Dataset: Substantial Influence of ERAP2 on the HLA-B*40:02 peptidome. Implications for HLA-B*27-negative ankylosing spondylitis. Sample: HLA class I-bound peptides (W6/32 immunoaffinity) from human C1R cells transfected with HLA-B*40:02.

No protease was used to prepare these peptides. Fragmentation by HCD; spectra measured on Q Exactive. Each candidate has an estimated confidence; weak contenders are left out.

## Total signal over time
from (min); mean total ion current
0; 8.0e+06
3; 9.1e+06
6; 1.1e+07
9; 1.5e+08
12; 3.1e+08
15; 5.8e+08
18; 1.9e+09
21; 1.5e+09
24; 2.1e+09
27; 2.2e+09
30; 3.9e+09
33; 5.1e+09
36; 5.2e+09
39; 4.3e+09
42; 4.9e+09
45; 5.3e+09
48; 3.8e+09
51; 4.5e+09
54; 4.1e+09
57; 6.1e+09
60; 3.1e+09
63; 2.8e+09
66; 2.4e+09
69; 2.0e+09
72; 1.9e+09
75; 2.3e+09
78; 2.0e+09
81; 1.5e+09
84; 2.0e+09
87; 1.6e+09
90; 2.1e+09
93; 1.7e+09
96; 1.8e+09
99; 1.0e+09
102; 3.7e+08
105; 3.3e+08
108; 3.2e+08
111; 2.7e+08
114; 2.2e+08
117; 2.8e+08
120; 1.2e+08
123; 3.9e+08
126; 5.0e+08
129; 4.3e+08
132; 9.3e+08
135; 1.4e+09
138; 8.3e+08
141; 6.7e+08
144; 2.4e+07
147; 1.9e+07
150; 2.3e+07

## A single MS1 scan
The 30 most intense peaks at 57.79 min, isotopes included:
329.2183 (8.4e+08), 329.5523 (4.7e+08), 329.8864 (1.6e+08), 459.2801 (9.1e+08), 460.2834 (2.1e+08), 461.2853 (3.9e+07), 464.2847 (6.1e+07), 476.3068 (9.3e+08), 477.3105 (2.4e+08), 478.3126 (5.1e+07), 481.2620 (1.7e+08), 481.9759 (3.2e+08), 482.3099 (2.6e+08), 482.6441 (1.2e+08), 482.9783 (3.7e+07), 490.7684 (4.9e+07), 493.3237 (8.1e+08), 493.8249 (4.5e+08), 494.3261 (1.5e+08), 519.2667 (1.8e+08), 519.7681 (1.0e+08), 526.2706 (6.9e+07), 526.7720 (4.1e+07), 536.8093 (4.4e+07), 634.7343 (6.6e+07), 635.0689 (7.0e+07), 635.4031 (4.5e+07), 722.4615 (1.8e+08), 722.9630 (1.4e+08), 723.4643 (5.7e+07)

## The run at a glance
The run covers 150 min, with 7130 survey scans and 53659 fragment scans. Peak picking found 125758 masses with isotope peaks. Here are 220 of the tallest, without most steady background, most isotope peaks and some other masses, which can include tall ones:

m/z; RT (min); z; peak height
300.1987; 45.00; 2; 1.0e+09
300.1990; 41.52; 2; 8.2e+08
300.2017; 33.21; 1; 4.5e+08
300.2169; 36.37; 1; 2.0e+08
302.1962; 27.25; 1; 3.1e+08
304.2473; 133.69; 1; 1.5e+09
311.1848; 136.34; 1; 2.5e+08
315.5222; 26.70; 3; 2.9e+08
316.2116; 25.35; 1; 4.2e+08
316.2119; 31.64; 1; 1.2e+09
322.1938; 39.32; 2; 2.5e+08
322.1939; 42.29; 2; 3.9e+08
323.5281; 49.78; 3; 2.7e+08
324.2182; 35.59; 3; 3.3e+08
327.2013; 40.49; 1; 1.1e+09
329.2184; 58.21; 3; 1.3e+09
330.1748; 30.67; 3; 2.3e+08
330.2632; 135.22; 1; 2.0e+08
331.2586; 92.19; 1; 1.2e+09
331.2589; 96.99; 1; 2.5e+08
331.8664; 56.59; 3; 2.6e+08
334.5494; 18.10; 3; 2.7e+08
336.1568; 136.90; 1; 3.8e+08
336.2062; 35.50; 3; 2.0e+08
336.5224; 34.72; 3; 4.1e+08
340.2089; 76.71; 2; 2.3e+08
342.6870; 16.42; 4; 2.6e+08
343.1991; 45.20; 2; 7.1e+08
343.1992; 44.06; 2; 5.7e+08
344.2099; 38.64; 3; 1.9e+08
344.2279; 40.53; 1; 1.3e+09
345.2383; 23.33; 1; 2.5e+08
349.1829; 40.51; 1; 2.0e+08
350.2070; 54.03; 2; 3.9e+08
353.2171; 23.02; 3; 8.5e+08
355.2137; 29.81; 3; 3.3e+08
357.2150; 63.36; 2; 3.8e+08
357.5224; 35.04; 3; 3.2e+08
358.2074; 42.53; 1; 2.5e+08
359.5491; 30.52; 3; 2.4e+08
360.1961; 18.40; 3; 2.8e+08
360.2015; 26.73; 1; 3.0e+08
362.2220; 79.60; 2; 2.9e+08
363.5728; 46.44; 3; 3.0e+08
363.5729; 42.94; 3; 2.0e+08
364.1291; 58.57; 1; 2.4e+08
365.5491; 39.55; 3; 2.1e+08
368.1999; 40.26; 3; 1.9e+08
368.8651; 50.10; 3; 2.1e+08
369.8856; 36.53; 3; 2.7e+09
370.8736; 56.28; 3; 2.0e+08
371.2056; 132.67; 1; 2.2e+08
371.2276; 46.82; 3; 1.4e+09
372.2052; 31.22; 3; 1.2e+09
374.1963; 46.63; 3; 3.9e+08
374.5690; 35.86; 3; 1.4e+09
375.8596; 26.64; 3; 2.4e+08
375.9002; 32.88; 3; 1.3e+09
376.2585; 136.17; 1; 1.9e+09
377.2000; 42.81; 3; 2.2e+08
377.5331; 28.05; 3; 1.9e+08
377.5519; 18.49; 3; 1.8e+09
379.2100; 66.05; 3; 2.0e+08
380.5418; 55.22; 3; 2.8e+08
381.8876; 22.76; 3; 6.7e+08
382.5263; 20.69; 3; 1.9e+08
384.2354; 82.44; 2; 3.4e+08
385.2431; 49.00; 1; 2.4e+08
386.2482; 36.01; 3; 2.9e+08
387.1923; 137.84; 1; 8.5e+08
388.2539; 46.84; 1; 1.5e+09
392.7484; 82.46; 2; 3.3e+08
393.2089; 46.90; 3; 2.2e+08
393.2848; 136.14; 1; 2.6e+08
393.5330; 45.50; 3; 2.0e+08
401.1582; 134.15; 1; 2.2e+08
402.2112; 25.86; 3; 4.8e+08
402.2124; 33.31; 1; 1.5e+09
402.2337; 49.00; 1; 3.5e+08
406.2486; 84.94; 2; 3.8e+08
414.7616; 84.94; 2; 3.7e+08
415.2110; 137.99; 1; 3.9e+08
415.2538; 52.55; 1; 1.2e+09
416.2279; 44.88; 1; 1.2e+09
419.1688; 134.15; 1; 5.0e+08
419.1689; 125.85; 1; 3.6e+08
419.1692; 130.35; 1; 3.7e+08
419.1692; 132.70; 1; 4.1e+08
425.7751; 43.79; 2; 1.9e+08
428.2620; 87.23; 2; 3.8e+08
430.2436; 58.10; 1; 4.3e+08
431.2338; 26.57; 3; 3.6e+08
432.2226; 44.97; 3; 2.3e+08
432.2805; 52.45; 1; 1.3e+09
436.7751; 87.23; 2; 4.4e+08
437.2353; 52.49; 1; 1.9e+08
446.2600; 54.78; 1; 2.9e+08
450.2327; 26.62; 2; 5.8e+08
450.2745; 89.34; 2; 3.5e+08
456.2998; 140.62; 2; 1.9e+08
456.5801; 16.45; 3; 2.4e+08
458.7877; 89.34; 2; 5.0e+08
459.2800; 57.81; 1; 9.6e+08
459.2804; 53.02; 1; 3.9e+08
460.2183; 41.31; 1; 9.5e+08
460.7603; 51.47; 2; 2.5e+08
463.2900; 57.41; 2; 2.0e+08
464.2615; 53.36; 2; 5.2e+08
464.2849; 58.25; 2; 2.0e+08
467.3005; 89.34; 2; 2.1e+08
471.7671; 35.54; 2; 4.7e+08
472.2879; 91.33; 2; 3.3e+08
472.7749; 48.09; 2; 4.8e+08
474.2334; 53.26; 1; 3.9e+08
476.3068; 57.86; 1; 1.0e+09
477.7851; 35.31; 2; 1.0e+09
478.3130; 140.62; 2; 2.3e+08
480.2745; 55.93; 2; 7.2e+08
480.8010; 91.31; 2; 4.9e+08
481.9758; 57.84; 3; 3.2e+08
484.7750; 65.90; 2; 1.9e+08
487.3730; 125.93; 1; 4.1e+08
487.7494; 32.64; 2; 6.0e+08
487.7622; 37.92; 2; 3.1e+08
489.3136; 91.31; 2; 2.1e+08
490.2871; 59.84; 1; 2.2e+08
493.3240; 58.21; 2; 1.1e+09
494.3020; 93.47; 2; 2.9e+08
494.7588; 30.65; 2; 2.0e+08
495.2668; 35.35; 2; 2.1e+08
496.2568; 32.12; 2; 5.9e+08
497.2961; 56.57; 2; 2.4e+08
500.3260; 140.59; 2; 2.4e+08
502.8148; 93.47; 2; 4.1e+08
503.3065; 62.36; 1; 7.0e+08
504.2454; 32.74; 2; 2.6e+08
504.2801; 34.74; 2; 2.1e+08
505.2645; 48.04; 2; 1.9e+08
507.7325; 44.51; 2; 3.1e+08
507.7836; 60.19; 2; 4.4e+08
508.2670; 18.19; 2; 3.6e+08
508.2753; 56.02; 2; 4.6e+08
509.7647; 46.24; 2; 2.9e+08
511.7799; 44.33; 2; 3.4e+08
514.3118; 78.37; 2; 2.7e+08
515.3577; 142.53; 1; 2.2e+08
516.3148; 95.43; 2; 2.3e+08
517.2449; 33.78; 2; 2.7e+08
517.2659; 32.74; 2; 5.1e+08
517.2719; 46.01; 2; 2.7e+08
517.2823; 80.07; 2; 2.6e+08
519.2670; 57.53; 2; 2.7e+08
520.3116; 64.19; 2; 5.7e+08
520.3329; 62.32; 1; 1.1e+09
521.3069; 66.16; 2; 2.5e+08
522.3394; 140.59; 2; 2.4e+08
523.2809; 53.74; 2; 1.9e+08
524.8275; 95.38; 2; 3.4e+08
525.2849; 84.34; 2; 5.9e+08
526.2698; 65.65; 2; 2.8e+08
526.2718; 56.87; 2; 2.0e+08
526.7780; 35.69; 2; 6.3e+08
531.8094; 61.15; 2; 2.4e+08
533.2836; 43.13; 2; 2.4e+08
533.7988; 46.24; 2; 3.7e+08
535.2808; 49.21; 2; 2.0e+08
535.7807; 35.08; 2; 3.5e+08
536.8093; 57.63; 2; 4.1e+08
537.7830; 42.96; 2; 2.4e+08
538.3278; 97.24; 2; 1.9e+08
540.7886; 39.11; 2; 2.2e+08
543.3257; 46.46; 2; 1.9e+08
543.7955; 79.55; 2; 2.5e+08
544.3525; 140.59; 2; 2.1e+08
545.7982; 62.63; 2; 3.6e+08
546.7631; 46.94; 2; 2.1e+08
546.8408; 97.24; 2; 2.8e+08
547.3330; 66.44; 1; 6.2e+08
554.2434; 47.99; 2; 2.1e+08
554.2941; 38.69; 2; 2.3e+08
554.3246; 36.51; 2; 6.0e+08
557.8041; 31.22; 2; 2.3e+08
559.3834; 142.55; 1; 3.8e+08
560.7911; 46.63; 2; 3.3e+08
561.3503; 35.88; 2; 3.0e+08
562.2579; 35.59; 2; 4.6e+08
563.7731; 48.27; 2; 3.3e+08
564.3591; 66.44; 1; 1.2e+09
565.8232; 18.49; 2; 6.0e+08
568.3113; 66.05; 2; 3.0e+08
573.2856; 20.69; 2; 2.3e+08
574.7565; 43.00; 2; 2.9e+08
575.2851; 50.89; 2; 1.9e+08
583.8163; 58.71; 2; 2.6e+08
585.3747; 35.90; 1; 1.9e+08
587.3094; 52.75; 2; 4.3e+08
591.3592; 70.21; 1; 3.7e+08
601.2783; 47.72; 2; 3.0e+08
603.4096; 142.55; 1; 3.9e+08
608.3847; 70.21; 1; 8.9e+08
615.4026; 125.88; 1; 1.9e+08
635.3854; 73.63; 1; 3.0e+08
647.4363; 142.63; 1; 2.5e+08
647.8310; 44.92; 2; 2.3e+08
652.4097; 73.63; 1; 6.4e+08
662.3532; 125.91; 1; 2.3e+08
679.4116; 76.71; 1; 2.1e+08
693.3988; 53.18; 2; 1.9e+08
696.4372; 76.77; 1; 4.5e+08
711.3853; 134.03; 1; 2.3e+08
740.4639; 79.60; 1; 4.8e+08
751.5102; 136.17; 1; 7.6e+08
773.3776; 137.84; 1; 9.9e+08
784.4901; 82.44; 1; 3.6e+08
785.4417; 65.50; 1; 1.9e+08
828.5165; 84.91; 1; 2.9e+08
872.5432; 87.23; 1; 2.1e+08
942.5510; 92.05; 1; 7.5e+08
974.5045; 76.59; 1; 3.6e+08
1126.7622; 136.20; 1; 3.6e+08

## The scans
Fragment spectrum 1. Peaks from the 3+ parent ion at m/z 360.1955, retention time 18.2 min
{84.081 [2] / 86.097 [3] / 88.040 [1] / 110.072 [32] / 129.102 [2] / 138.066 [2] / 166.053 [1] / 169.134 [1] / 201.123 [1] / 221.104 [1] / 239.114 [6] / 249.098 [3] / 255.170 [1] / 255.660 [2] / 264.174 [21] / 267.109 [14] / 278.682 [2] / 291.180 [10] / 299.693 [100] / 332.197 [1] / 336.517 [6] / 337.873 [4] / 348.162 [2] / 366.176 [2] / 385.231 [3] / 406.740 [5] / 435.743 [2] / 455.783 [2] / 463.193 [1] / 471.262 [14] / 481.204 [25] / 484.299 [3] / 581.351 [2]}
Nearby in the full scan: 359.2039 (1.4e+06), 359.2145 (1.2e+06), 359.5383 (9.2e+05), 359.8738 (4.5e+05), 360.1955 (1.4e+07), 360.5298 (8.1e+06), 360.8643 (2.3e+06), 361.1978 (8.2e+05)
Labelled peaks: 299.693 (y5++), 406.740 (y7++ +VD), 471.262 (y8++ +E), 267.109 (b2 +HE), 366.176 (b3 +V), 481.204 (b4 +D), 385.231 (y3-NH3), 484.299 (y4-NH3), 581.351 (y5-NH3), 291.180 (y5-NH3++), 249.098 (b2-H2O), 463.193 (b4-H2O), 239.114 (a2), 88.040 (imm. D), 110.072 (imm. H)
Sequences that fit:
1) HEVDPVRRA (99%)
From: G1/S-specific cyclin-D2 (CCND2, P30279)

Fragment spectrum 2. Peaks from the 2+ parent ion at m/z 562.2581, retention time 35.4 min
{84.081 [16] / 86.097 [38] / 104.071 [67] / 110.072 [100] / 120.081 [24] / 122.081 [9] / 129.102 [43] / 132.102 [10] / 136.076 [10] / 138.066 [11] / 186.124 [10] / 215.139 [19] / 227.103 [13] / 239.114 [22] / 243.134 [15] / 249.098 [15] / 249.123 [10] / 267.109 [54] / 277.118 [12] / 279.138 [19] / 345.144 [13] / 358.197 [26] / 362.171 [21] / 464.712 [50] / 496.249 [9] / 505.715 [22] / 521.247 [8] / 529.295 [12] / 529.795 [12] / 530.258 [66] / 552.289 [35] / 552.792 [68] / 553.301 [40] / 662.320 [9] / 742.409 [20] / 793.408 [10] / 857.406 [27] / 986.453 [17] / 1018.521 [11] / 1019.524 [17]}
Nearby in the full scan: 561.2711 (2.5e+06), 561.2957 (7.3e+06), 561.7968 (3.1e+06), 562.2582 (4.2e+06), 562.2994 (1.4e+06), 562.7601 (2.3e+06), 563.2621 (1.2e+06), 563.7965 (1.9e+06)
Labelled peaks: 132.102 (y1 +L), 279.138 (y2 +M[+15.9949]), 857.406 (y7), 986.453 (y8 +E), 267.109 (b2 +HE), 215.139 (y2-CH4SO), 793.408 (y7-CH4SO), 249.098 (b2-H2O), 239.114 (a2), 530.258 (p-CH4SO++), 84.081 (imm. K-NH3), 86.097 (imm. L/I), 110.072 (imm. H), 136.076 (imm. Y)
Sequences that fit:
1) HEADKTYM[+15.9949]L (99%)
From: TIP41-like protein (TIPRL, O75663)

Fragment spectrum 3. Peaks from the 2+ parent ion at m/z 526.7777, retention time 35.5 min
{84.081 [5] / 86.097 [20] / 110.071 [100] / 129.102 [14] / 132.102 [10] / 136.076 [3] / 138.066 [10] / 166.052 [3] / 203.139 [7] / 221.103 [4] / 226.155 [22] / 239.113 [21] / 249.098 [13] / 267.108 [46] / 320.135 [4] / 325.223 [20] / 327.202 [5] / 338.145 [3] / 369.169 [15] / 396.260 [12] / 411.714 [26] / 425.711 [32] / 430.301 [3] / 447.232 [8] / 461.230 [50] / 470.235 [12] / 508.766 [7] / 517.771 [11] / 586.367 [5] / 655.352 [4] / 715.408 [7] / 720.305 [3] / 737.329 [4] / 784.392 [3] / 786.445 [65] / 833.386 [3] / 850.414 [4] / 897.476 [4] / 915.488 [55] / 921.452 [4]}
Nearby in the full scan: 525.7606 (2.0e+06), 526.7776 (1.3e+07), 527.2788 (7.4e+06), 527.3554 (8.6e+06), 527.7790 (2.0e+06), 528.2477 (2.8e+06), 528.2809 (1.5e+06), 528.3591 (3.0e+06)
Labelled peaks: 132.102 (y1 +L), 203.139 (y2 +A), 586.367 (y5 +RNI), 715.408 (y6 +E), 786.445 (y7 +A), 915.488 (y8 +E), 267.108 (b2 +HE), 338.145 (b3 +A), 737.329 (b6 +ERN), 369.169 (b6++), 850.414 (b7 +I), 425.711 (b7++), 921.452 (b8 +A), 461.230 (b8++), 897.476 (y8-H2O), 249.098 (b2-H2O), 320.135 (b3-H2O), 720.305 (b6-NH3), 833.386 (b7-NH3), 239.113 (a2), 517.771 (p-H2O++), 86.097 (imm. L/I), 110.071 (imm. H)
Sequences that fit:
1) HEAERNIAL (99%)
From: E3 SUMO-protein ligase RanBP2 (RANBP2, P49792) (or a close relative)

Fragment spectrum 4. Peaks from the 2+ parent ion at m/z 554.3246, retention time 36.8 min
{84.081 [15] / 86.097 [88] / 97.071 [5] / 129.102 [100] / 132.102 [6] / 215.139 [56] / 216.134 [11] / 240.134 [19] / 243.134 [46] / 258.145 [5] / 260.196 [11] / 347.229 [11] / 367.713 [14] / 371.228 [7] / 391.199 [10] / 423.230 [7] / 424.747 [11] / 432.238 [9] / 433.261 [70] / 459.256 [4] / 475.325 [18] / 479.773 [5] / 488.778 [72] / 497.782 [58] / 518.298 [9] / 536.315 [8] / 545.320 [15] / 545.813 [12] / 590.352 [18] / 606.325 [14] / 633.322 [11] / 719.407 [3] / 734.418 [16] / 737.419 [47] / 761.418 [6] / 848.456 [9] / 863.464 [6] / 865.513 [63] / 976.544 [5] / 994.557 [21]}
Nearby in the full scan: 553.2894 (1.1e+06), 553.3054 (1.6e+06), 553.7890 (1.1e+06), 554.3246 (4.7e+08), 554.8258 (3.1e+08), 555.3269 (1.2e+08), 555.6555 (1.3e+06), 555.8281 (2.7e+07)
Labelled peaks: 132.102 (y1 +L), 260.196 (y2 +K), 347.229 (y3 +S), 475.325 (y4 +K), 590.352 (y5 +D), 737.419 (y6 +F), 865.513 (y7 +K), 433.261 (y7++), 994.557 (y8 +E), 497.782 (y8++), 243.134 (b2 +IE), 371.228 (b3 +K), 518.298 (b4 +F), 633.322 (b5 +D), 761.418 (b6 +K), 848.456 (b7 +S), 976.544 (b8 +K), 488.778 (b8++), 719.407 (y6-H2O), 424.747 (y7-NH3++), 479.773 (b8-H2O++), 215.139 (a2), 545.320 (p-H2O++), 545.813 (p-NH3++), 216.134 (int(KS)), 240.134 (int(EK-H2O)), 258.145 (int(EK)), 391.199 (int(KFD)), 459.256 (int(DKSK)), 84.081 (imm. K-NH3), 86.097 (imm. L/I)
Sequences that fit:
1) IEKFDKSKL (99%)
From: Thymosin beta-4 (TMSB4X, P62328) (or a close relative)

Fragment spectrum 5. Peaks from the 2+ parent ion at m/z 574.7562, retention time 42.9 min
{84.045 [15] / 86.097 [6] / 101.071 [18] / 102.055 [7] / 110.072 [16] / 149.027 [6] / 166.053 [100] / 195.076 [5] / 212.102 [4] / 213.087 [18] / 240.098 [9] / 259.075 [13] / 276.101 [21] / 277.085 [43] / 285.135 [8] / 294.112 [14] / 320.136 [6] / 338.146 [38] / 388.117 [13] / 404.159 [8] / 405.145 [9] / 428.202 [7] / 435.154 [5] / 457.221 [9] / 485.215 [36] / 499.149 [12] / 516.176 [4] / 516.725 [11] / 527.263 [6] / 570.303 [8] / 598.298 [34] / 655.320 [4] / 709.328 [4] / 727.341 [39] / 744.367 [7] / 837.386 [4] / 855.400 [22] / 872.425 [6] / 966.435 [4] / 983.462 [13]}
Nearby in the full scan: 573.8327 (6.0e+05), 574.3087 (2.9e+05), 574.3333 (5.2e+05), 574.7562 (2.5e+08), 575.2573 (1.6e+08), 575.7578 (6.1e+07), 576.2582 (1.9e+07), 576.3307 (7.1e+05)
Labelled peaks: 166.053 (y1 +M[+15.9949]), 294.112 (y2 +Q), 338.146 (b3 +AEH), 485.215 (b4 +F), 598.298 (b5 +L), 727.341 (b6 +E), 855.400 (b7 +Q), 428.202 (b7++), 983.462 (b8 +Q), 276.101 (y2-H2O), 277.085 (y2-NH3), 404.159 (y3-H2O), 405.145 (y3-NH3), 320.136 (b3-H2O), 709.328 (b6-H2O), 837.386 (b7-H2O), 966.435 (b8-NH3), 457.221 (a4), 570.303 (a5), 285.135 (int(HF)), 527.263 (int(EHFL)), 84.045 (imm. E-H2O), 86.097 (imm. L/I), 101.071 (imm. Q), 102.055 (imm. E), 110.072 (imm. H)
Sequences that fit:
1) AEHFLEQQM[+15.9949] (99%)
From: T-complex protein 1 subunit gamma (CCT3, P49368)

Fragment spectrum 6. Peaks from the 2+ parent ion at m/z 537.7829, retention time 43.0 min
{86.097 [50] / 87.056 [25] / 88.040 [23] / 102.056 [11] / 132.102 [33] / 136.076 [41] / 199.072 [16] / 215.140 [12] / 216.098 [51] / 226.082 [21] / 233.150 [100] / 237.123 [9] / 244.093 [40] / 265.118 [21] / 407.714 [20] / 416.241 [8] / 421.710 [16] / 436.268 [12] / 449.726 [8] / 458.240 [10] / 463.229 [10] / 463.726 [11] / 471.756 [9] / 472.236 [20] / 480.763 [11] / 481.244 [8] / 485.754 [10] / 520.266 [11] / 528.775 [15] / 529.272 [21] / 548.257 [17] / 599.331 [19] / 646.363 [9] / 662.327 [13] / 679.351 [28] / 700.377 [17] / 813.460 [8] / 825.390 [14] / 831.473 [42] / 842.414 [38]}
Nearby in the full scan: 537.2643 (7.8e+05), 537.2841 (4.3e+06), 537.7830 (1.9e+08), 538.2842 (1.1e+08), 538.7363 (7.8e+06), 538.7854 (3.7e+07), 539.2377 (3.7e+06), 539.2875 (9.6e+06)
Labelled peaks: 132.102 (y1 +L), 233.150 (y2 +T), 646.363 (y5 +HLY), 831.473 (y7 +GK), 416.241 (y7++), 480.763 (y8++ +E), 244.093 (b2 +NE), 679.351 (b6), 842.414 (b7 +Y), 421.710 (b7++), 472.236 (b8++ +T), 215.140 (y2-H2O), 813.460 (y7-H2O), 471.756 (y8-H2O++), 226.082 (b2-H2O), 548.257 (b5-H2O), 662.327 (b6-NH3), 825.390 (b7-NH3), 463.229 (b8-H2O++), 463.726 (b8-NH3++), 87.056 (a1), 216.098 (a2), 528.775 (p-H2O++), 529.272 (p-NH3++), 237.123 (int(YT-CO)), 265.118 (int(YT)), 436.268 (int(GKHL)), 86.097 (imm. L/I), 102.056 (imm. E), 136.076 (imm. Y)
Sequences that fit:
1) NEGKHLYTL (99%)
From: Small ribosomal subunit protein RACK1 (RACK1, P63244)

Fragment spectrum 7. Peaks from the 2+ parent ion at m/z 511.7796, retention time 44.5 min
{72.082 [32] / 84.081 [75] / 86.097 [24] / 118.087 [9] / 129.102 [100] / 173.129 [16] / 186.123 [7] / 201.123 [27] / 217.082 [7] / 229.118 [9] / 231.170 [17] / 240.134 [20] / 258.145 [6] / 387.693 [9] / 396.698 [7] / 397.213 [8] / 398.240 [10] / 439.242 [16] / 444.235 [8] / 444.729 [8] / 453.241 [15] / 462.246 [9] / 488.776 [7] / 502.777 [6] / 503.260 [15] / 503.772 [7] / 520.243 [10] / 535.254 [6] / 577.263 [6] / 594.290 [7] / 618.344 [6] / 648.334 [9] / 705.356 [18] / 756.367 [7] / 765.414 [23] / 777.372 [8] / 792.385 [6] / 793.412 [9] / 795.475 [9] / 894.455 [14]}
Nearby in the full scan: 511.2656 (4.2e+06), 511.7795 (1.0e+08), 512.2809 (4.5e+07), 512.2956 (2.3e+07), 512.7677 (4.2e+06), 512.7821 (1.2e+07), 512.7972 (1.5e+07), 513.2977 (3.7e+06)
Labelled peaks: 118.087 (y1 +V), 231.170 (y2 +L), 618.344 (y6), 765.414 (y7 +F), 894.455 (y8 +E), 258.145 (b2 +KE), 520.243 (b4 +FD), 577.263 (b5 +G), 705.356 (b6 +K), 792.385 (b7 +S), 396.698 (b7++), 453.241 (b8++ +L), 240.134 (b2-H2O), 387.693 (b7-H2O++), 444.235 (b8-H2O++), 444.729 (b8-NH3++), 502.777 (p-H2O++), 503.260 (p-NH3++), 173.129 (int(SL-CO)), 186.123 (int(GK)), 201.123 (int(SL)), 72.082 (imm. V), 84.081 (imm. K-NH3), 86.097 (imm. L/I)
Sequences that fit:
1) KEFDGKSLV (99%)
From: Heat shock protein HSP 90-beta (HSP90AB1, P08238) (or a close relative)

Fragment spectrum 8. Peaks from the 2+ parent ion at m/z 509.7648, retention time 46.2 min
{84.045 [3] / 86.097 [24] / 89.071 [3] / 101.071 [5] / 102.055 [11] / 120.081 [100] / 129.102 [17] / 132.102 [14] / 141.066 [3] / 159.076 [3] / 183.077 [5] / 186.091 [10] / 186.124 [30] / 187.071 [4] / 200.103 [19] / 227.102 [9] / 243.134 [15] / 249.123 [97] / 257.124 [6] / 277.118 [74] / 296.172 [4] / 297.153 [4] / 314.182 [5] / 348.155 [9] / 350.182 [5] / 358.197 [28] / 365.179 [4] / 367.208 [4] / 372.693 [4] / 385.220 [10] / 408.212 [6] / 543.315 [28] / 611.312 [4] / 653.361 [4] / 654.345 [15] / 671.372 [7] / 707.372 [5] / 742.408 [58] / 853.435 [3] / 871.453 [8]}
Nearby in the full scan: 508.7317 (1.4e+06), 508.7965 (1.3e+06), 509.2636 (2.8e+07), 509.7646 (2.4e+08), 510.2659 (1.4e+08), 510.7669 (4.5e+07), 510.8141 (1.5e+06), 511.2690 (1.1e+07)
Labelled peaks: 132.102 (y1 +L), 358.197 (y3 +PE), 543.315 (y5 +GK), 671.372 (y6 +Q), 742.408 (y7 +A), 871.453 (y8 +E), 277.118 (b2 +FE), 348.155 (b3 +A), 243.134 (y2-H2O), 653.361 (y6-H2O), 654.345 (y6-NH3), 853.435 (y8-H2O), 249.123 (a2), 186.124 (int(GK)), 200.103 (int(AQ)), 227.102 (int(PE)), 257.124 (int(AQG)), 314.182 (int(QGK)), 385.220 (int(AQGK)), 84.045 (imm. E-H2O), 86.097 (imm. L/I), 101.071 (imm. Q), 102.055 (imm. E), 120.081 (imm. F)
Sequences that fit:
1) FEAQGKPEL (99%)
From: p53 and DNA damage-regulated protein 1 (PDRG1, Q9NUG6)

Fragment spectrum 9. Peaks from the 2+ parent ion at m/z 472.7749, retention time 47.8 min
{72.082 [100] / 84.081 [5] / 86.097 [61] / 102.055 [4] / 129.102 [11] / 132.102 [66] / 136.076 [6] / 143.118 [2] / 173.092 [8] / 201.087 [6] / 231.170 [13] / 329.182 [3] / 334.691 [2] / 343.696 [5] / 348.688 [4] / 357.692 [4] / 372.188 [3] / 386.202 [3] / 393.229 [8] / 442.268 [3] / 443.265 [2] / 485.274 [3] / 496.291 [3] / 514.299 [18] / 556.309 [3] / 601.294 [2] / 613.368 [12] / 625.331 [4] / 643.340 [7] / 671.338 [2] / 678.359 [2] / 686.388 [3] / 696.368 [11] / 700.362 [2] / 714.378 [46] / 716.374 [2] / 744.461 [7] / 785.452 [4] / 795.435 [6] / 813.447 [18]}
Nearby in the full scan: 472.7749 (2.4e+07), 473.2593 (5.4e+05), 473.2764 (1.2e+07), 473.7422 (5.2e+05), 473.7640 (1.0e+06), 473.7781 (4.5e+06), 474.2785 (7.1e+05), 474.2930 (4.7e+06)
Labelled peaks: 132.102 (y1 +I), 231.170 (y2 +V), 744.461 (y8), 201.087 (b2 +AE), 329.182 (b3 +K), 442.268 (b4 +L), 556.309 (b6 +GG), 643.340 (b7 +S), 714.378 (b8 +A), 357.692 (b8++), 813.447 (b9 +V), 485.274 (y6-H2O), 625.331 (b7-H2O), 696.368 (b8-H2O), 348.688 (b8-H2O++), 795.435 (b9-H2O), 173.092 (a2), 686.388 (a8), 785.452 (a9), 72.082 (imm. V), 84.081 (imm. K-NH3), 86.097 (imm. L/I), 102.055 (imm. E)
Sequences that fit:
1) AEKLGGSAVI (99%)
From: Cofilin-1 (CFL1, P23528)

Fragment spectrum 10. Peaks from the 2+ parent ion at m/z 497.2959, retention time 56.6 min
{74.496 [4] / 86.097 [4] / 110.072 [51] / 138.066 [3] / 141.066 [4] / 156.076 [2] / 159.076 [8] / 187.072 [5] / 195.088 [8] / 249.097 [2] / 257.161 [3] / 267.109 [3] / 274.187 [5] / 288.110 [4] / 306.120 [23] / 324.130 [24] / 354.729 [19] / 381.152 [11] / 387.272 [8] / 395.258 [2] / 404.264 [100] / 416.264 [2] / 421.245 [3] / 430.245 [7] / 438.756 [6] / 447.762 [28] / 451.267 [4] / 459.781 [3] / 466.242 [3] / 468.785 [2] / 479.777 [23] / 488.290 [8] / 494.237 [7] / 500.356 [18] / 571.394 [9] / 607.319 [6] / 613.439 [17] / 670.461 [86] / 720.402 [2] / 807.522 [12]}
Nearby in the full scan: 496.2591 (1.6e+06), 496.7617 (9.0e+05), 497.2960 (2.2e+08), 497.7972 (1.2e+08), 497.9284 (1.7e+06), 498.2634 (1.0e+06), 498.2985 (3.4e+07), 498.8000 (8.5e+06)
Labelled peaks: 274.187 (y2 +RV), 387.272 (y3 +I), 500.356 (y4 +I), 613.439 (y5 +L), 670.461 (y6 +G), 807.522 (y7 +H), 404.264 (y7++), 468.785 (y8++ +E), 187.072 (b2 +GE), 324.130 (b3 +H), 381.152 (b4 +G), 494.237 (b5 +L), 607.319 (b6 +I), 720.402 (b7 +I), 438.756 (b8++ +R), 257.161 (y2-NH3), 459.781 (y8-H2O++), 306.120 (b3-H2O), 430.245 (b8-NH3++), 159.076 (a2), 466.242 (a5), 488.290 (p-H2O++), 195.088 (int(HG)), 249.097 (int(EH-H2O)), 267.109 (int(EH)), 86.097 (imm. L/I), 110.072 (imm. H)
Sequences that fit:
1) GEHGLIIRV (99%)
From: Nardilysin (NRDC, O43847)

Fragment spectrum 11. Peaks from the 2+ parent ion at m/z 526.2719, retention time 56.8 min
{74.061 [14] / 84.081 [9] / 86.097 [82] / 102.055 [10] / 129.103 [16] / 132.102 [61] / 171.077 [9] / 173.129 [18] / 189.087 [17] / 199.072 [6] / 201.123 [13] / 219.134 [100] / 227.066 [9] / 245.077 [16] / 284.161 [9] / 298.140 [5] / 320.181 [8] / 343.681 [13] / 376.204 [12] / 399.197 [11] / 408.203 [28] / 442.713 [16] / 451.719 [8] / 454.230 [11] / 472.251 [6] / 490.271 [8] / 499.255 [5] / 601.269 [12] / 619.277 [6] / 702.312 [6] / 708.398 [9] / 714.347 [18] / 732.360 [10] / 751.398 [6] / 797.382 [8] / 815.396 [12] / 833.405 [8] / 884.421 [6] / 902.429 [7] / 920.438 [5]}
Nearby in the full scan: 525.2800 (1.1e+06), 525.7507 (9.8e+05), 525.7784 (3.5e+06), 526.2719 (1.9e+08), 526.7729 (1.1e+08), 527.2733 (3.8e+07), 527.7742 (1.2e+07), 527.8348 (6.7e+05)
Labelled peaks: 132.102 (y1 +L), 219.134 (y2 +S), 320.181 (y3 +T), 708.398 (y6 +KM[+15.9949]I), 245.077 (b2 +ED), 619.277 (b5 +VKM[+15.9949]), 732.360 (b6 +I), 833.405 (b7 +T), 920.438 (b8 +S), 201.123 (y2-H2O), 227.066 (b2-H2O), 454.230 (b4-H2O), 601.269 (b5-H2O), 714.347 (b6-H2O), 815.396 (b7-H2O), 408.203 (b7-H2O++), 902.429 (b8-H2O), 451.719 (b8-H2O++), 102.055 (a1), 171.077 (int(TS-H2O)), 189.087 (int(TS)), 490.271 (int(KM[+15.9949]IT)), 74.061 (imm. T), 84.081 (imm. K-NH3), 86.097 (imm. L/I)
Sequences that fit:
1) EDVKM[+15.9949]ITSL (99%)
From: DNA replication licensing factor MCM2 (MCM2, P49736)

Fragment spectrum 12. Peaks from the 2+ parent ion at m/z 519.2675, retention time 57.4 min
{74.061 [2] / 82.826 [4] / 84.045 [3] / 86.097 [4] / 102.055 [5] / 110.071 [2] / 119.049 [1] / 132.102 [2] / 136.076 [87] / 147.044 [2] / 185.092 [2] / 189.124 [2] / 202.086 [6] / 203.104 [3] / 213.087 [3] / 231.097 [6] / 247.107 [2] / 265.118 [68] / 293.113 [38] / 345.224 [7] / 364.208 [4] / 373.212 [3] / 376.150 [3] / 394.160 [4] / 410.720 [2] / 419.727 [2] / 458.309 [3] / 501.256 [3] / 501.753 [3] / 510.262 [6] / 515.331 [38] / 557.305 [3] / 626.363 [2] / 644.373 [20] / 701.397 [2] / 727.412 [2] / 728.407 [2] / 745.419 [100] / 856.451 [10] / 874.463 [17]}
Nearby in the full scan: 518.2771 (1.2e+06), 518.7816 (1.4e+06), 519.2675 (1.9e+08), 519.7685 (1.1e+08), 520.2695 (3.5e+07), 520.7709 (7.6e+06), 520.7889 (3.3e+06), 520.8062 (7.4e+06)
Labelled peaks: 132.102 (y1 +L), 189.124 (y2 +G), 345.224 (y3 +R), 458.309 (y4 +I), 515.331 (y5 +G), 644.373 (y6 +E), 745.419 (y7 +T), 373.212 (y7++), 874.463 (y8 +E), 293.113 (b2 +YE), 394.160 (b3 +T), 626.363 (y6-H2O), 727.412 (y7-H2O), 364.208 (y7-H2O++), 856.451 (y8-H2O), 376.150 (b3-H2O), 265.118 (a2), 510.262 (p-H2O++), 203.104 (int(ET-CO)), 213.087 (int(ET-H2O)), 231.097 (int(ET)), 74.061 (imm. T), 84.045 (imm. E-H2O), 86.097 (imm. L/I), 102.055 (imm. E), 136.076 (imm. Y)
Sequences that fit:
1) YETEGIRGL (99%)
From: DNA replication licensing factor MCM6 (MCM6, Q14566)

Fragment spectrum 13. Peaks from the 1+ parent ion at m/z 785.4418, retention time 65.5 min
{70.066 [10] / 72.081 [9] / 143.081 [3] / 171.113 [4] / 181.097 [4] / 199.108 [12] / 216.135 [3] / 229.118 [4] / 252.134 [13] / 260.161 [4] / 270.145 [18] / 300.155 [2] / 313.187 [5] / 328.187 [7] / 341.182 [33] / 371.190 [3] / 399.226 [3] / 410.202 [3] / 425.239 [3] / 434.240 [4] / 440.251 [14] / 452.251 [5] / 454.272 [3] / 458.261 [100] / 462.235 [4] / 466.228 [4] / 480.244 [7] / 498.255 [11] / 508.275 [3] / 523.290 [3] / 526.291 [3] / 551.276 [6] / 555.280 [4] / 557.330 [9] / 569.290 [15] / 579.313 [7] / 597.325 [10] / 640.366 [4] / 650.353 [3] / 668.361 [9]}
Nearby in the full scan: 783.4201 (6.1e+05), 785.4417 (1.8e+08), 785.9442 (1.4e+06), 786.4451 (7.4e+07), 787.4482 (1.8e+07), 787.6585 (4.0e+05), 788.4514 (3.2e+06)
Labelled peaks: 260.161 (y3 +AAV), 458.261 (y5 +PT), 557.330 (y6 +V), 229.118 (b2 +LD), 328.187 (b3 +V), 425.239 (b4 +P), 526.291 (b5 +T), 597.325 (b6 +A), 668.361 (b7 +A), 171.113 (y2-H2O), 440.251 (y5-H2O), 508.275 (b5-H2O), 579.313 (b6-H2O), 650.353 (b7-H2O), 640.366 (a7), 143.081 (int(AA)), 181.097 (int(PT-H2O)), 199.108 (int(PT)), 252.134 (int(PTA-H2O)), 270.145 (int(PTA)), 341.182 (int(PTAA)), 70.066 (imm. P), 72.081 (imm. V)
Sequences that fit:
1) LDVPTAAV (99%)
From: Gamma-interferon-inducible lysosomal thiol reductase (IFI30, P13284)

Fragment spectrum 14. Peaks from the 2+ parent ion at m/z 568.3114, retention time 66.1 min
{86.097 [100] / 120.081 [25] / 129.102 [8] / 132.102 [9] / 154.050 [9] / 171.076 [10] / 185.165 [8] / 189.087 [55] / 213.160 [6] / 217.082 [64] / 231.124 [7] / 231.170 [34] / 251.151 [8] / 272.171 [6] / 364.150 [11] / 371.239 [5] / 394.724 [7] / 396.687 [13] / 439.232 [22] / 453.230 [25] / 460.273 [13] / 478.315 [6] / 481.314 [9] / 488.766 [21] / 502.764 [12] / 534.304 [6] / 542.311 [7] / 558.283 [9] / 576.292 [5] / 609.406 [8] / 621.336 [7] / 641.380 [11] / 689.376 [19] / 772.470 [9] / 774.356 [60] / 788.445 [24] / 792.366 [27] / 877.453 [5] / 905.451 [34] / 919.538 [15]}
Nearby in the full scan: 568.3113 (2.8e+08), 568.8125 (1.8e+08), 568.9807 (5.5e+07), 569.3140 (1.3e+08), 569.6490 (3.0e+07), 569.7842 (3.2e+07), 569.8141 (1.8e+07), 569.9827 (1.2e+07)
Labelled peaks: 132.102 (y1 +L), 231.170 (y2 +V), 481.314 (y4 +HI), 609.406 (y5 +K), 772.470 (y6 +Y), 919.538 (y7 +F), 460.273 (y7++), 217.082 (b2 +SE), 364.150 (b3 +F), 792.366 (b6 +YKH), 396.687 (b6++), 905.451 (b7 +I), 453.230 (b7++), 502.764 (b8++ +V), 213.160 (y2-H2O), 774.356 (b6-H2O), 189.087 (a2), 877.453 (a7), 251.151 (int(HI)), 439.232 (int(FYK)), 478.315 (int(KHIV)), 542.311 (int(YKHI)), 576.292 (int(FYKH)), 86.097 (imm. L/I), 120.081 (imm. F)
Sequences that fit:
1) SEFYKHIVL (99%)
From: Actin-related protein 2 (ACTR2, P61160)

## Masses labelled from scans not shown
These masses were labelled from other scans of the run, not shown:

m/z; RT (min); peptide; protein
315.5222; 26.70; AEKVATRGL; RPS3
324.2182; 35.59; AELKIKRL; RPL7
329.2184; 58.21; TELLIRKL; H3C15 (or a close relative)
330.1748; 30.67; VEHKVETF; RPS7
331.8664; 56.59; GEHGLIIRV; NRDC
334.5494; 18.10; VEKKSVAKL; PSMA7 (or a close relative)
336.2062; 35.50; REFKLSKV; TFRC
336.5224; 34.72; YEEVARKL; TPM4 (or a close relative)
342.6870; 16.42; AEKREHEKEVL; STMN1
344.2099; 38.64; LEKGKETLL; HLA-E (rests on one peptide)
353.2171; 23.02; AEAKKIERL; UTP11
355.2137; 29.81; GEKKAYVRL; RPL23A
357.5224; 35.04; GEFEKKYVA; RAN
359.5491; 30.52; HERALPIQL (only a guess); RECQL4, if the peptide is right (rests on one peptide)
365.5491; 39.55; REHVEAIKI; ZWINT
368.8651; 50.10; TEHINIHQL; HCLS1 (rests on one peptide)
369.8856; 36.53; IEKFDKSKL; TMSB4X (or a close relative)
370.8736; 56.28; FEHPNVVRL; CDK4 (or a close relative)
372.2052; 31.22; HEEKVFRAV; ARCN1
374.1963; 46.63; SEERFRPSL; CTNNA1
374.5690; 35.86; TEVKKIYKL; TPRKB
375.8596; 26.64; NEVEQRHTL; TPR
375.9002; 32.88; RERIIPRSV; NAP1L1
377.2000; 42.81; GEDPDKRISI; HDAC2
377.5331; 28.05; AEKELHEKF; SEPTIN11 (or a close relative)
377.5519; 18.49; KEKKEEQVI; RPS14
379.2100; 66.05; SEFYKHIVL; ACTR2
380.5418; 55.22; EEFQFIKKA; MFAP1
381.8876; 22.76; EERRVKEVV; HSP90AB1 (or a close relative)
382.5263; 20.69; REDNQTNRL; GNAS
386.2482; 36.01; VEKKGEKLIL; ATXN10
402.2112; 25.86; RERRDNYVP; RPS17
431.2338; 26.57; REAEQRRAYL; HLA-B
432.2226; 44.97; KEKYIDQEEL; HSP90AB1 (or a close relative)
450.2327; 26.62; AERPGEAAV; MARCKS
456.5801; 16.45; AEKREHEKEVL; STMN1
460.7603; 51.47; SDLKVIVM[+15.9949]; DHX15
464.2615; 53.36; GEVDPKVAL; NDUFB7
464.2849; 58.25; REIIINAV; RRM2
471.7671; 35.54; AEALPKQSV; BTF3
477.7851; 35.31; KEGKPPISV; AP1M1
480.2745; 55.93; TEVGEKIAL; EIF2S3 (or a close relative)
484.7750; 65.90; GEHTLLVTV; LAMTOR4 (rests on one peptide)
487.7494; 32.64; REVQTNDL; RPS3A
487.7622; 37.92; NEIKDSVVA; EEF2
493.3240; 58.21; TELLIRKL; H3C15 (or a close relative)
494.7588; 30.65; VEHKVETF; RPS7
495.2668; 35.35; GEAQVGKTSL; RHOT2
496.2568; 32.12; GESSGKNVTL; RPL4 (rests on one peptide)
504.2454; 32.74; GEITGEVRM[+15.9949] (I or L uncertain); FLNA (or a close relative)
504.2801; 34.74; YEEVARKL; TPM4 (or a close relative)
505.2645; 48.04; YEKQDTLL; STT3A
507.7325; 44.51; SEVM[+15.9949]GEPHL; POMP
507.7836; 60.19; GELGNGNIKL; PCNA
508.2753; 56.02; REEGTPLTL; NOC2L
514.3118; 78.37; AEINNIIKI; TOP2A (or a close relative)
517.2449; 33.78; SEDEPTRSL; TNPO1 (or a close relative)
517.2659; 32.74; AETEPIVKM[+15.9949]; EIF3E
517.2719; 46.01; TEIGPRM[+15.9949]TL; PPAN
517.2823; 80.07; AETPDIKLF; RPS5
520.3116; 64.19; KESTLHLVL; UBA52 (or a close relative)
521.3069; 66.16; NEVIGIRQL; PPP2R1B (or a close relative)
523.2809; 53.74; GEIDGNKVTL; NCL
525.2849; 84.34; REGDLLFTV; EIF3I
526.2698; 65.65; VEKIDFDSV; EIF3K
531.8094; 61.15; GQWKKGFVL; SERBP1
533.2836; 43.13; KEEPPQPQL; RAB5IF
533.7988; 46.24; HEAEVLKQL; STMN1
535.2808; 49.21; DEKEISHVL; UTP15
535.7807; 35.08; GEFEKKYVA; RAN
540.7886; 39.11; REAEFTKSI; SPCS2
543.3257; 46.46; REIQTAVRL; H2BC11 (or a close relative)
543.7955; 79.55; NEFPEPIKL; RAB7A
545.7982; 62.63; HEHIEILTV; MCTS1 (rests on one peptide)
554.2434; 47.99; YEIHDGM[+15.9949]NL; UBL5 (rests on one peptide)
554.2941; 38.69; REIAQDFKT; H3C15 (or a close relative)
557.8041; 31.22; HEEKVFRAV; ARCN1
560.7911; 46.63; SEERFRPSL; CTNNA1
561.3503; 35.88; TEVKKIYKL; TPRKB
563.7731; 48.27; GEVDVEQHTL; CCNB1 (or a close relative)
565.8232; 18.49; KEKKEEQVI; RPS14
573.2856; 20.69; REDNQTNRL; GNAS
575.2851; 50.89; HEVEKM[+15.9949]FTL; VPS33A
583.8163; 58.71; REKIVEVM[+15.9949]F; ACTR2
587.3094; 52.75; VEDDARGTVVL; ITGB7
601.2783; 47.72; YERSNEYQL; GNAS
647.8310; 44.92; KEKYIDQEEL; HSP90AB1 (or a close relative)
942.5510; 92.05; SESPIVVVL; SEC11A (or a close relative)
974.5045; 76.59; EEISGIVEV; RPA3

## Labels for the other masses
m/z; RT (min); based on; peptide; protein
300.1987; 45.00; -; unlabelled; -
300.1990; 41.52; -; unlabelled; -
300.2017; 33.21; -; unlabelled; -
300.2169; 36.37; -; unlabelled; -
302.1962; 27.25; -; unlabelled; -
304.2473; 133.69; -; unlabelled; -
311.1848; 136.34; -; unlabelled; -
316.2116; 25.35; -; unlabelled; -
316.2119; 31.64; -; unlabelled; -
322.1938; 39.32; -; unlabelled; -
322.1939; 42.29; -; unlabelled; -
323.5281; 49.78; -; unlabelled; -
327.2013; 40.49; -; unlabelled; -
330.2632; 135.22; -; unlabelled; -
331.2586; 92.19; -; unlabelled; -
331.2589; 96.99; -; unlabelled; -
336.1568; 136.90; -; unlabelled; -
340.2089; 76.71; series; likely an ethoxylated polymer, one of a series 44.026 Da apart in neutral mass; -
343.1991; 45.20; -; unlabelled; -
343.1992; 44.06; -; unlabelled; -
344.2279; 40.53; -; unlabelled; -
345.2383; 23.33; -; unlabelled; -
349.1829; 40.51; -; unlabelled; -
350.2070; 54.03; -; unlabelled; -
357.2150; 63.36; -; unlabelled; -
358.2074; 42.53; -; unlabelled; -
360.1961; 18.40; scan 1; HEVDPVRRA; CCND2
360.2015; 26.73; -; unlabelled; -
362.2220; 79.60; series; likely an ethoxylated polymer, one of a series 44.026 Da apart in neutral mass; -
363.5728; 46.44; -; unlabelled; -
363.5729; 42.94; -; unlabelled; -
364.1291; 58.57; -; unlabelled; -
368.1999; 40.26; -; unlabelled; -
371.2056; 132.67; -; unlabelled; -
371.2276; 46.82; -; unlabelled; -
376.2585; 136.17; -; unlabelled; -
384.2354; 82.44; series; likely an ethoxylated polymer, one of a series 44.026 Da apart in neutral mass; -
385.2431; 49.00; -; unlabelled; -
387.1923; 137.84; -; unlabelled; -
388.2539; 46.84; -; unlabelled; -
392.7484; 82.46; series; likely an ethoxylated polymer, one of a series 44.026 Da apart in neutral mass; -
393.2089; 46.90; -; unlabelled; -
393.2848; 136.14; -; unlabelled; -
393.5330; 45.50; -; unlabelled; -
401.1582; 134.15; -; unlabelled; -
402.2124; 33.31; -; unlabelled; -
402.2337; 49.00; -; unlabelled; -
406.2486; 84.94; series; likely an ethoxylated polymer, one of a series 44.026 Da apart in neutral mass; -
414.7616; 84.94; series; likely an ethoxylated polymer, one of a series 44.026 Da apart in neutral mass; -
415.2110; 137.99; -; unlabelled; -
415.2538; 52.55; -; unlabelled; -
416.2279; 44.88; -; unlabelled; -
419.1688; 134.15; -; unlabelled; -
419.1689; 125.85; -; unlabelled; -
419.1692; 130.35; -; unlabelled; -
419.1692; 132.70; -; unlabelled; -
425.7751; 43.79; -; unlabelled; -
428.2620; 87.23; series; likely an ethoxylated polymer, one of a series 44.026 Da apart in neutral mass; -
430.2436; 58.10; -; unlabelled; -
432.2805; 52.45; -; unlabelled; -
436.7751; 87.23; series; likely an ethoxylated polymer, one of a series 44.026 Da apart in neutral mass; -
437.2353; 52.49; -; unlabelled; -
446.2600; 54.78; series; likely an ethoxylated polymer, one of a series 44.026 Da apart in neutral mass; -
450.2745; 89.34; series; likely an ethoxylated polymer, one of a series 44.026 Da apart in neutral mass; -
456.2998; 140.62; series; likely an ethoxylated polymer, one of a series 44.026 Da apart in neutral mass; -
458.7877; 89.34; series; likely an ethoxylated polymer, one of a series 44.026 Da apart in neutral mass; -
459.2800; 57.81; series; likely an ethoxylated polymer, one of a series 44.026 Da apart in neutral mass; -
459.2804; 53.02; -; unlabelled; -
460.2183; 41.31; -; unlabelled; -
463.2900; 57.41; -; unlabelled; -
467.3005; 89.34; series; likely an ethoxylated polymer, one of a series 44.026 Da apart in neutral mass; -
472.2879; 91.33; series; likely an ethoxylated polymer, one of a series 44.026 Da apart in neutral mass; -
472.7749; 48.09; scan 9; AEKLGGSAVI; CFL1
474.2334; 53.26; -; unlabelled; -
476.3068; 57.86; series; likely an ethoxylated polymer, one of a series 44.026 Da apart in neutral mass; -
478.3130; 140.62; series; likely an ethoxylated polymer, one of a series 44.026 Da apart in neutral mass; -
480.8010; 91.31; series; likely an ethoxylated polymer, one of a series 44.026 Da apart in neutral mass; -
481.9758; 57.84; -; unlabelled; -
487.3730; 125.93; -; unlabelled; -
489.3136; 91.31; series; likely an ethoxylated polymer, one of a series 44.026 Da apart in neutral mass; -
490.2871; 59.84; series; likely an ethoxylated polymer, one of a series 44.026 Da apart in neutral mass; -
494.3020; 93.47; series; likely an ethoxylated polymer, one of a series 44.026 Da apart in neutral mass; -
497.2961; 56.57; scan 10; GEHGLIIRV; NRDC
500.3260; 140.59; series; likely an ethoxylated polymer, one of a series 44.026 Da apart in neutral mass; -
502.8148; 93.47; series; likely an ethoxylated polymer, one of a series 44.026 Da apart in neutral mass; -
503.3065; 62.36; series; likely an ethoxylated polymer, one of a series 44.026 Da apart in neutral mass; -
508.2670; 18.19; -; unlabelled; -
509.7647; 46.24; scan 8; FEAQGKPEL; PDRG1
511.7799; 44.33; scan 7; KEFDGKSLV; HSP90AB1 (or a close relative)
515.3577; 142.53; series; likely an ethoxylated polymer, one of a series 44.026 Da apart in neutral mass; -
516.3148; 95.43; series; likely an ethoxylated polymer, one of a series 44.026 Da apart in neutral mass; -
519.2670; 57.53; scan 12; YETEGIRGL; MCM6
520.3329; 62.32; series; likely an ethoxylated polymer, one of a series 44.026 Da apart in neutral mass; -
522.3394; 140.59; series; likely an ethoxylated polymer, one of a series 44.026 Da apart in neutral mass; -
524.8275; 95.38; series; likely an ethoxylated polymer, one of a series 44.026 Da apart in neutral mass; -
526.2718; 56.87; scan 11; EDVKM[+15.9949]ITSL; MCM2
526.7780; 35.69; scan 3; HEAERNIAL; RANBP2 (or a close relative)
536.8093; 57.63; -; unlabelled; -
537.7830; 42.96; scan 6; NEGKHLYTL; RACK1
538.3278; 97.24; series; likely an ethoxylated polymer, one of a series 44.026 Da apart in neutral mass; -
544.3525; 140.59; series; likely an ethoxylated polymer, one of a series 44.026 Da apart in neutral mass; -
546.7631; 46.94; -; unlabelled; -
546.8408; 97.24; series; likely an ethoxylated polymer, one of a series 44.026 Da apart in neutral mass; -
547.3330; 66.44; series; likely an ethoxylated polymer, one of a series 44.026 Da apart in neutral mass; -
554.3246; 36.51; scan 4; IEKFDKSKL; TMSB4X (or a close relative)
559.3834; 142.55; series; likely an ethoxylated polymer, one of a series 44.026 Da apart in neutral mass; -
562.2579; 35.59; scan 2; HEADKTYM[+15.9949]L; TIPRL
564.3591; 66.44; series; likely an ethoxylated polymer, one of a series 44.026 Da apart in neutral mass; -
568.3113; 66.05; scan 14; SEFYKHIVL; ACTR2
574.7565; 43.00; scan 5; AEHFLEQQM[+15.9949]; CCT3
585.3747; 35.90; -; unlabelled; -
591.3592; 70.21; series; likely an ethoxylated polymer, one of a series 44.026 Da apart in neutral mass; -
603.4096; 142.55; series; likely an ethoxylated polymer, one of a series 44.026 Da apart in neutral mass; -
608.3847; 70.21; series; likely an ethoxylated polymer, one of a series 44.026 Da apart in neutral mass; -
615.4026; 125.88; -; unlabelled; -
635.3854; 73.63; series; likely an ethoxylated polymer, one of a series 44.026 Da apart in neutral mass; -
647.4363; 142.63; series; likely an ethoxylated polymer, one of a series 44.026 Da apart in neutral mass; -
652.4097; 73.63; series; likely an ethoxylated polymer, one of a series 44.026 Da apart in neutral mass; -
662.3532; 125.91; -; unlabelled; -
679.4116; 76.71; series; likely an ethoxylated polymer, one of a series 44.026 Da apart in neutral mass; -
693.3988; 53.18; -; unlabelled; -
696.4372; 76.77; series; likely an ethoxylated polymer, one of a series 44.026 Da apart in neutral mass; -
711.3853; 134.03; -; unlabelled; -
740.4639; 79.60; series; likely an ethoxylated polymer, one of a series 44.026 Da apart in neutral mass; -
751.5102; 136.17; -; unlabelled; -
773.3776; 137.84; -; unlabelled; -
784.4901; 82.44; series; likely an ethoxylated polymer, one of a series 44.026 Da apart in neutral mass; -
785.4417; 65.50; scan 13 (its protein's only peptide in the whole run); LDVPTAAV; IFI30 (rests on one peptide)
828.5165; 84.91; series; likely an ethoxylated polymer, one of a series 44.026 Da apart in neutral mass; -
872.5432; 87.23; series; likely an ethoxylated polymer, one of a series 44.026 Da apart in neutral mass; -
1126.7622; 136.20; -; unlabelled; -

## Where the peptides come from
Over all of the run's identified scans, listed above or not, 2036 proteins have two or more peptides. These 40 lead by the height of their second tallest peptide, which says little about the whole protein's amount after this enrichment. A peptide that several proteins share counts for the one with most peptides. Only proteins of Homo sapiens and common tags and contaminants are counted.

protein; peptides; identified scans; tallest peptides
Heat shock protein HSP 90-beta (HSP90AB1, P08238); 22; 66; 6.7e+08 3.4e+08 2.3e+08
Histone-binding protein RBBP4 (RBBP4, Q09028); 6; 21; 7.9e+08 2.7e+08 3.0e+07
Actin-related protein 2 (ACTR2, P61160); 12; 50; 3.0e+08 2.6e+08 1.1e+08
Stathmin (STMN1, P16949); 9; 29; 3.7e+08 2.4e+08 1.8e+08
Histone H3.2 (H3C15, Q71DI3) (or a close relative); 8; 62; 1.3e+09 2.3e+08 1.8e+08
Guanine nucleotide-binding protein G(s) subunit alpha isoforms short (GNAS, P63092); 10; 30; 3.0e+08 2.3e+08 3.4e+07
Microfibrillar-associated protein 1 (MFAP1, P55081); 9; 22; 2.8e+08 1.9e+08 3.9e+07
Small ribosomal subunit protein uS11 (RPS14, P62263); 5; 23; 1.8e+09 1.7e+08 2.3e+07
Proteasome subunit alpha type-4 (PSMA4, P25789); 7; 18; 3.7e+08 1.7e+08 1.3e+07
Elongation factor 2 (EEF2, P13639); 17; 49; 3.1e+08 1.6e+08 9.0e+07
Ubiquitin-ribosomal protein eL40 fusion protein (UBA52, P62987) (or a close relative); 7; 29; 5.7e+08 1.6e+08 1.3e+07
Importin subunit alpha-1 (KPNA2, P52292); 8; 24; 6.9e+08 1.5e+08 1.3e+07
Proliferating cell nuclear antigen (PCNA, P12004); 5; 20; 4.4e+08 1.5e+08 1.2e+08
Integrin beta-7 (ITGB7, P26010); 6; 15; 4.3e+08 1.5e+08 2.2e+07
Filamin-A (FLNA, P21333); 22; 38; 2.6e+08 1.4e+08 1.1e+08
Thymosin beta-4 (TMSB4X, P62328); 6; 35; 2.7e+09 1.4e+08 4.1e+07
Nucleolin (NCL, P19338); 8; 20; 1.9e+08 1.4e+08 1.0e+08
Outer kinetochore KNL1 complex subunit ZWINT (ZWINT, O95229); 7; 18; 2.1e+08 1.4e+08 5.9e+07
Small ribosomal subunit protein eS7 (RPS7, P62081); 12; 31; 2.3e+08 1.2e+08 7.2e+07
Small ribosomal subunit protein eS1 (RPS3A, P61247); 7; 17; 6.0e+08 1.2e+08 4.6e+07
Serine/threonine-protein phosphatase 6 catalytic subunit (PPP6C, O00743); 3; 12; 1.4e+08 1.2e+08 2.0e+07
Large ribosomal subunit protein uL13 (RPL13A, P40429); 3; 14; 1.6e+08 1.1e+08 5.5e+07
Small ribosomal subunit protein eS6 (RPS6, P62753); 9; 32; 1.9e+08 1.0e+08 8.3e+07
Myosin light polypeptide 6 (MYL6, P60660); 7; 25; 1.2e+08 1.0e+08 4.8e+07
Importin subunit alpha-3 (KPNA4, O00629) (or a close relative); 2; 6; 1.3e+08 1.0e+08
Mitochondrial import receptor subunit TOM20 homolog (TOMM20, Q15388); 4; 13; 1.1e+08 9.8e+07 9.6e+07
Protein PRRC2C (PRRC2C, Q9Y520); 11; 22; 1.6e+08 9.6e+07 3.3e+07
Vigilin (HDLBP, Q00341); 10; 20; 1.2e+08 9.5e+07 2.3e+07
Small ribosomal subunit protein eS21 (RPS21, P63220); 5; 18; 1.8e+08 9.4e+07 5.0e+06
Nucleosome assembly protein 1-like 1 (NAP1L1, P55209); 5; 16; 1.3e+09 9.3e+07 2.3e+07
Poly(rC)-binding protein 1 (PCBP1, Q15365); 7; 17; 1.0e+08 9.1e+07 1.3e+07
Small ribosomal subunit protein uS3 (RPS3, P23396); 7; 23; 2.9e+08 9.0e+07 7.6e+07
Dynein axonemal heavy chain 17 (DNAH17, Q9UFH2); 19; 42; 9.6e+07 8.8e+07 5.0e+07
ATP-dependent zinc metalloprotease YME1L1 (YME1L1, Q96TA2); 8; 25; 1.3e+08 8.8e+07 1.5e+07
Coatomer subunit beta' (COPB2, P35606); 8; 19; 1.5e+08 8.6e+07 6.8e+07
G1/S-specific cyclin-D2 (CCND2, P30279); 4; 12; 2.8e+08 8.6e+07 2.6e+07
Septin-11 (SEPTIN11, Q9NVA2); 10; 25; 1.9e+08 8.4e+07 1.9e+07
Fructose-bisphosphate aldolase A (ALDOA, P04075); 7; 16; 1.1e+08 8.4e+07 4.4e+07
T-complex protein 1 subunit eta (CCT7, Q99832); 6; 20; 2.4e+08 8.1e+07 9.5e+06
GTP-binding nuclear protein Ran (RAN, P62826); 5; 19; 3.5e+08 7.9e+07 6.9e+07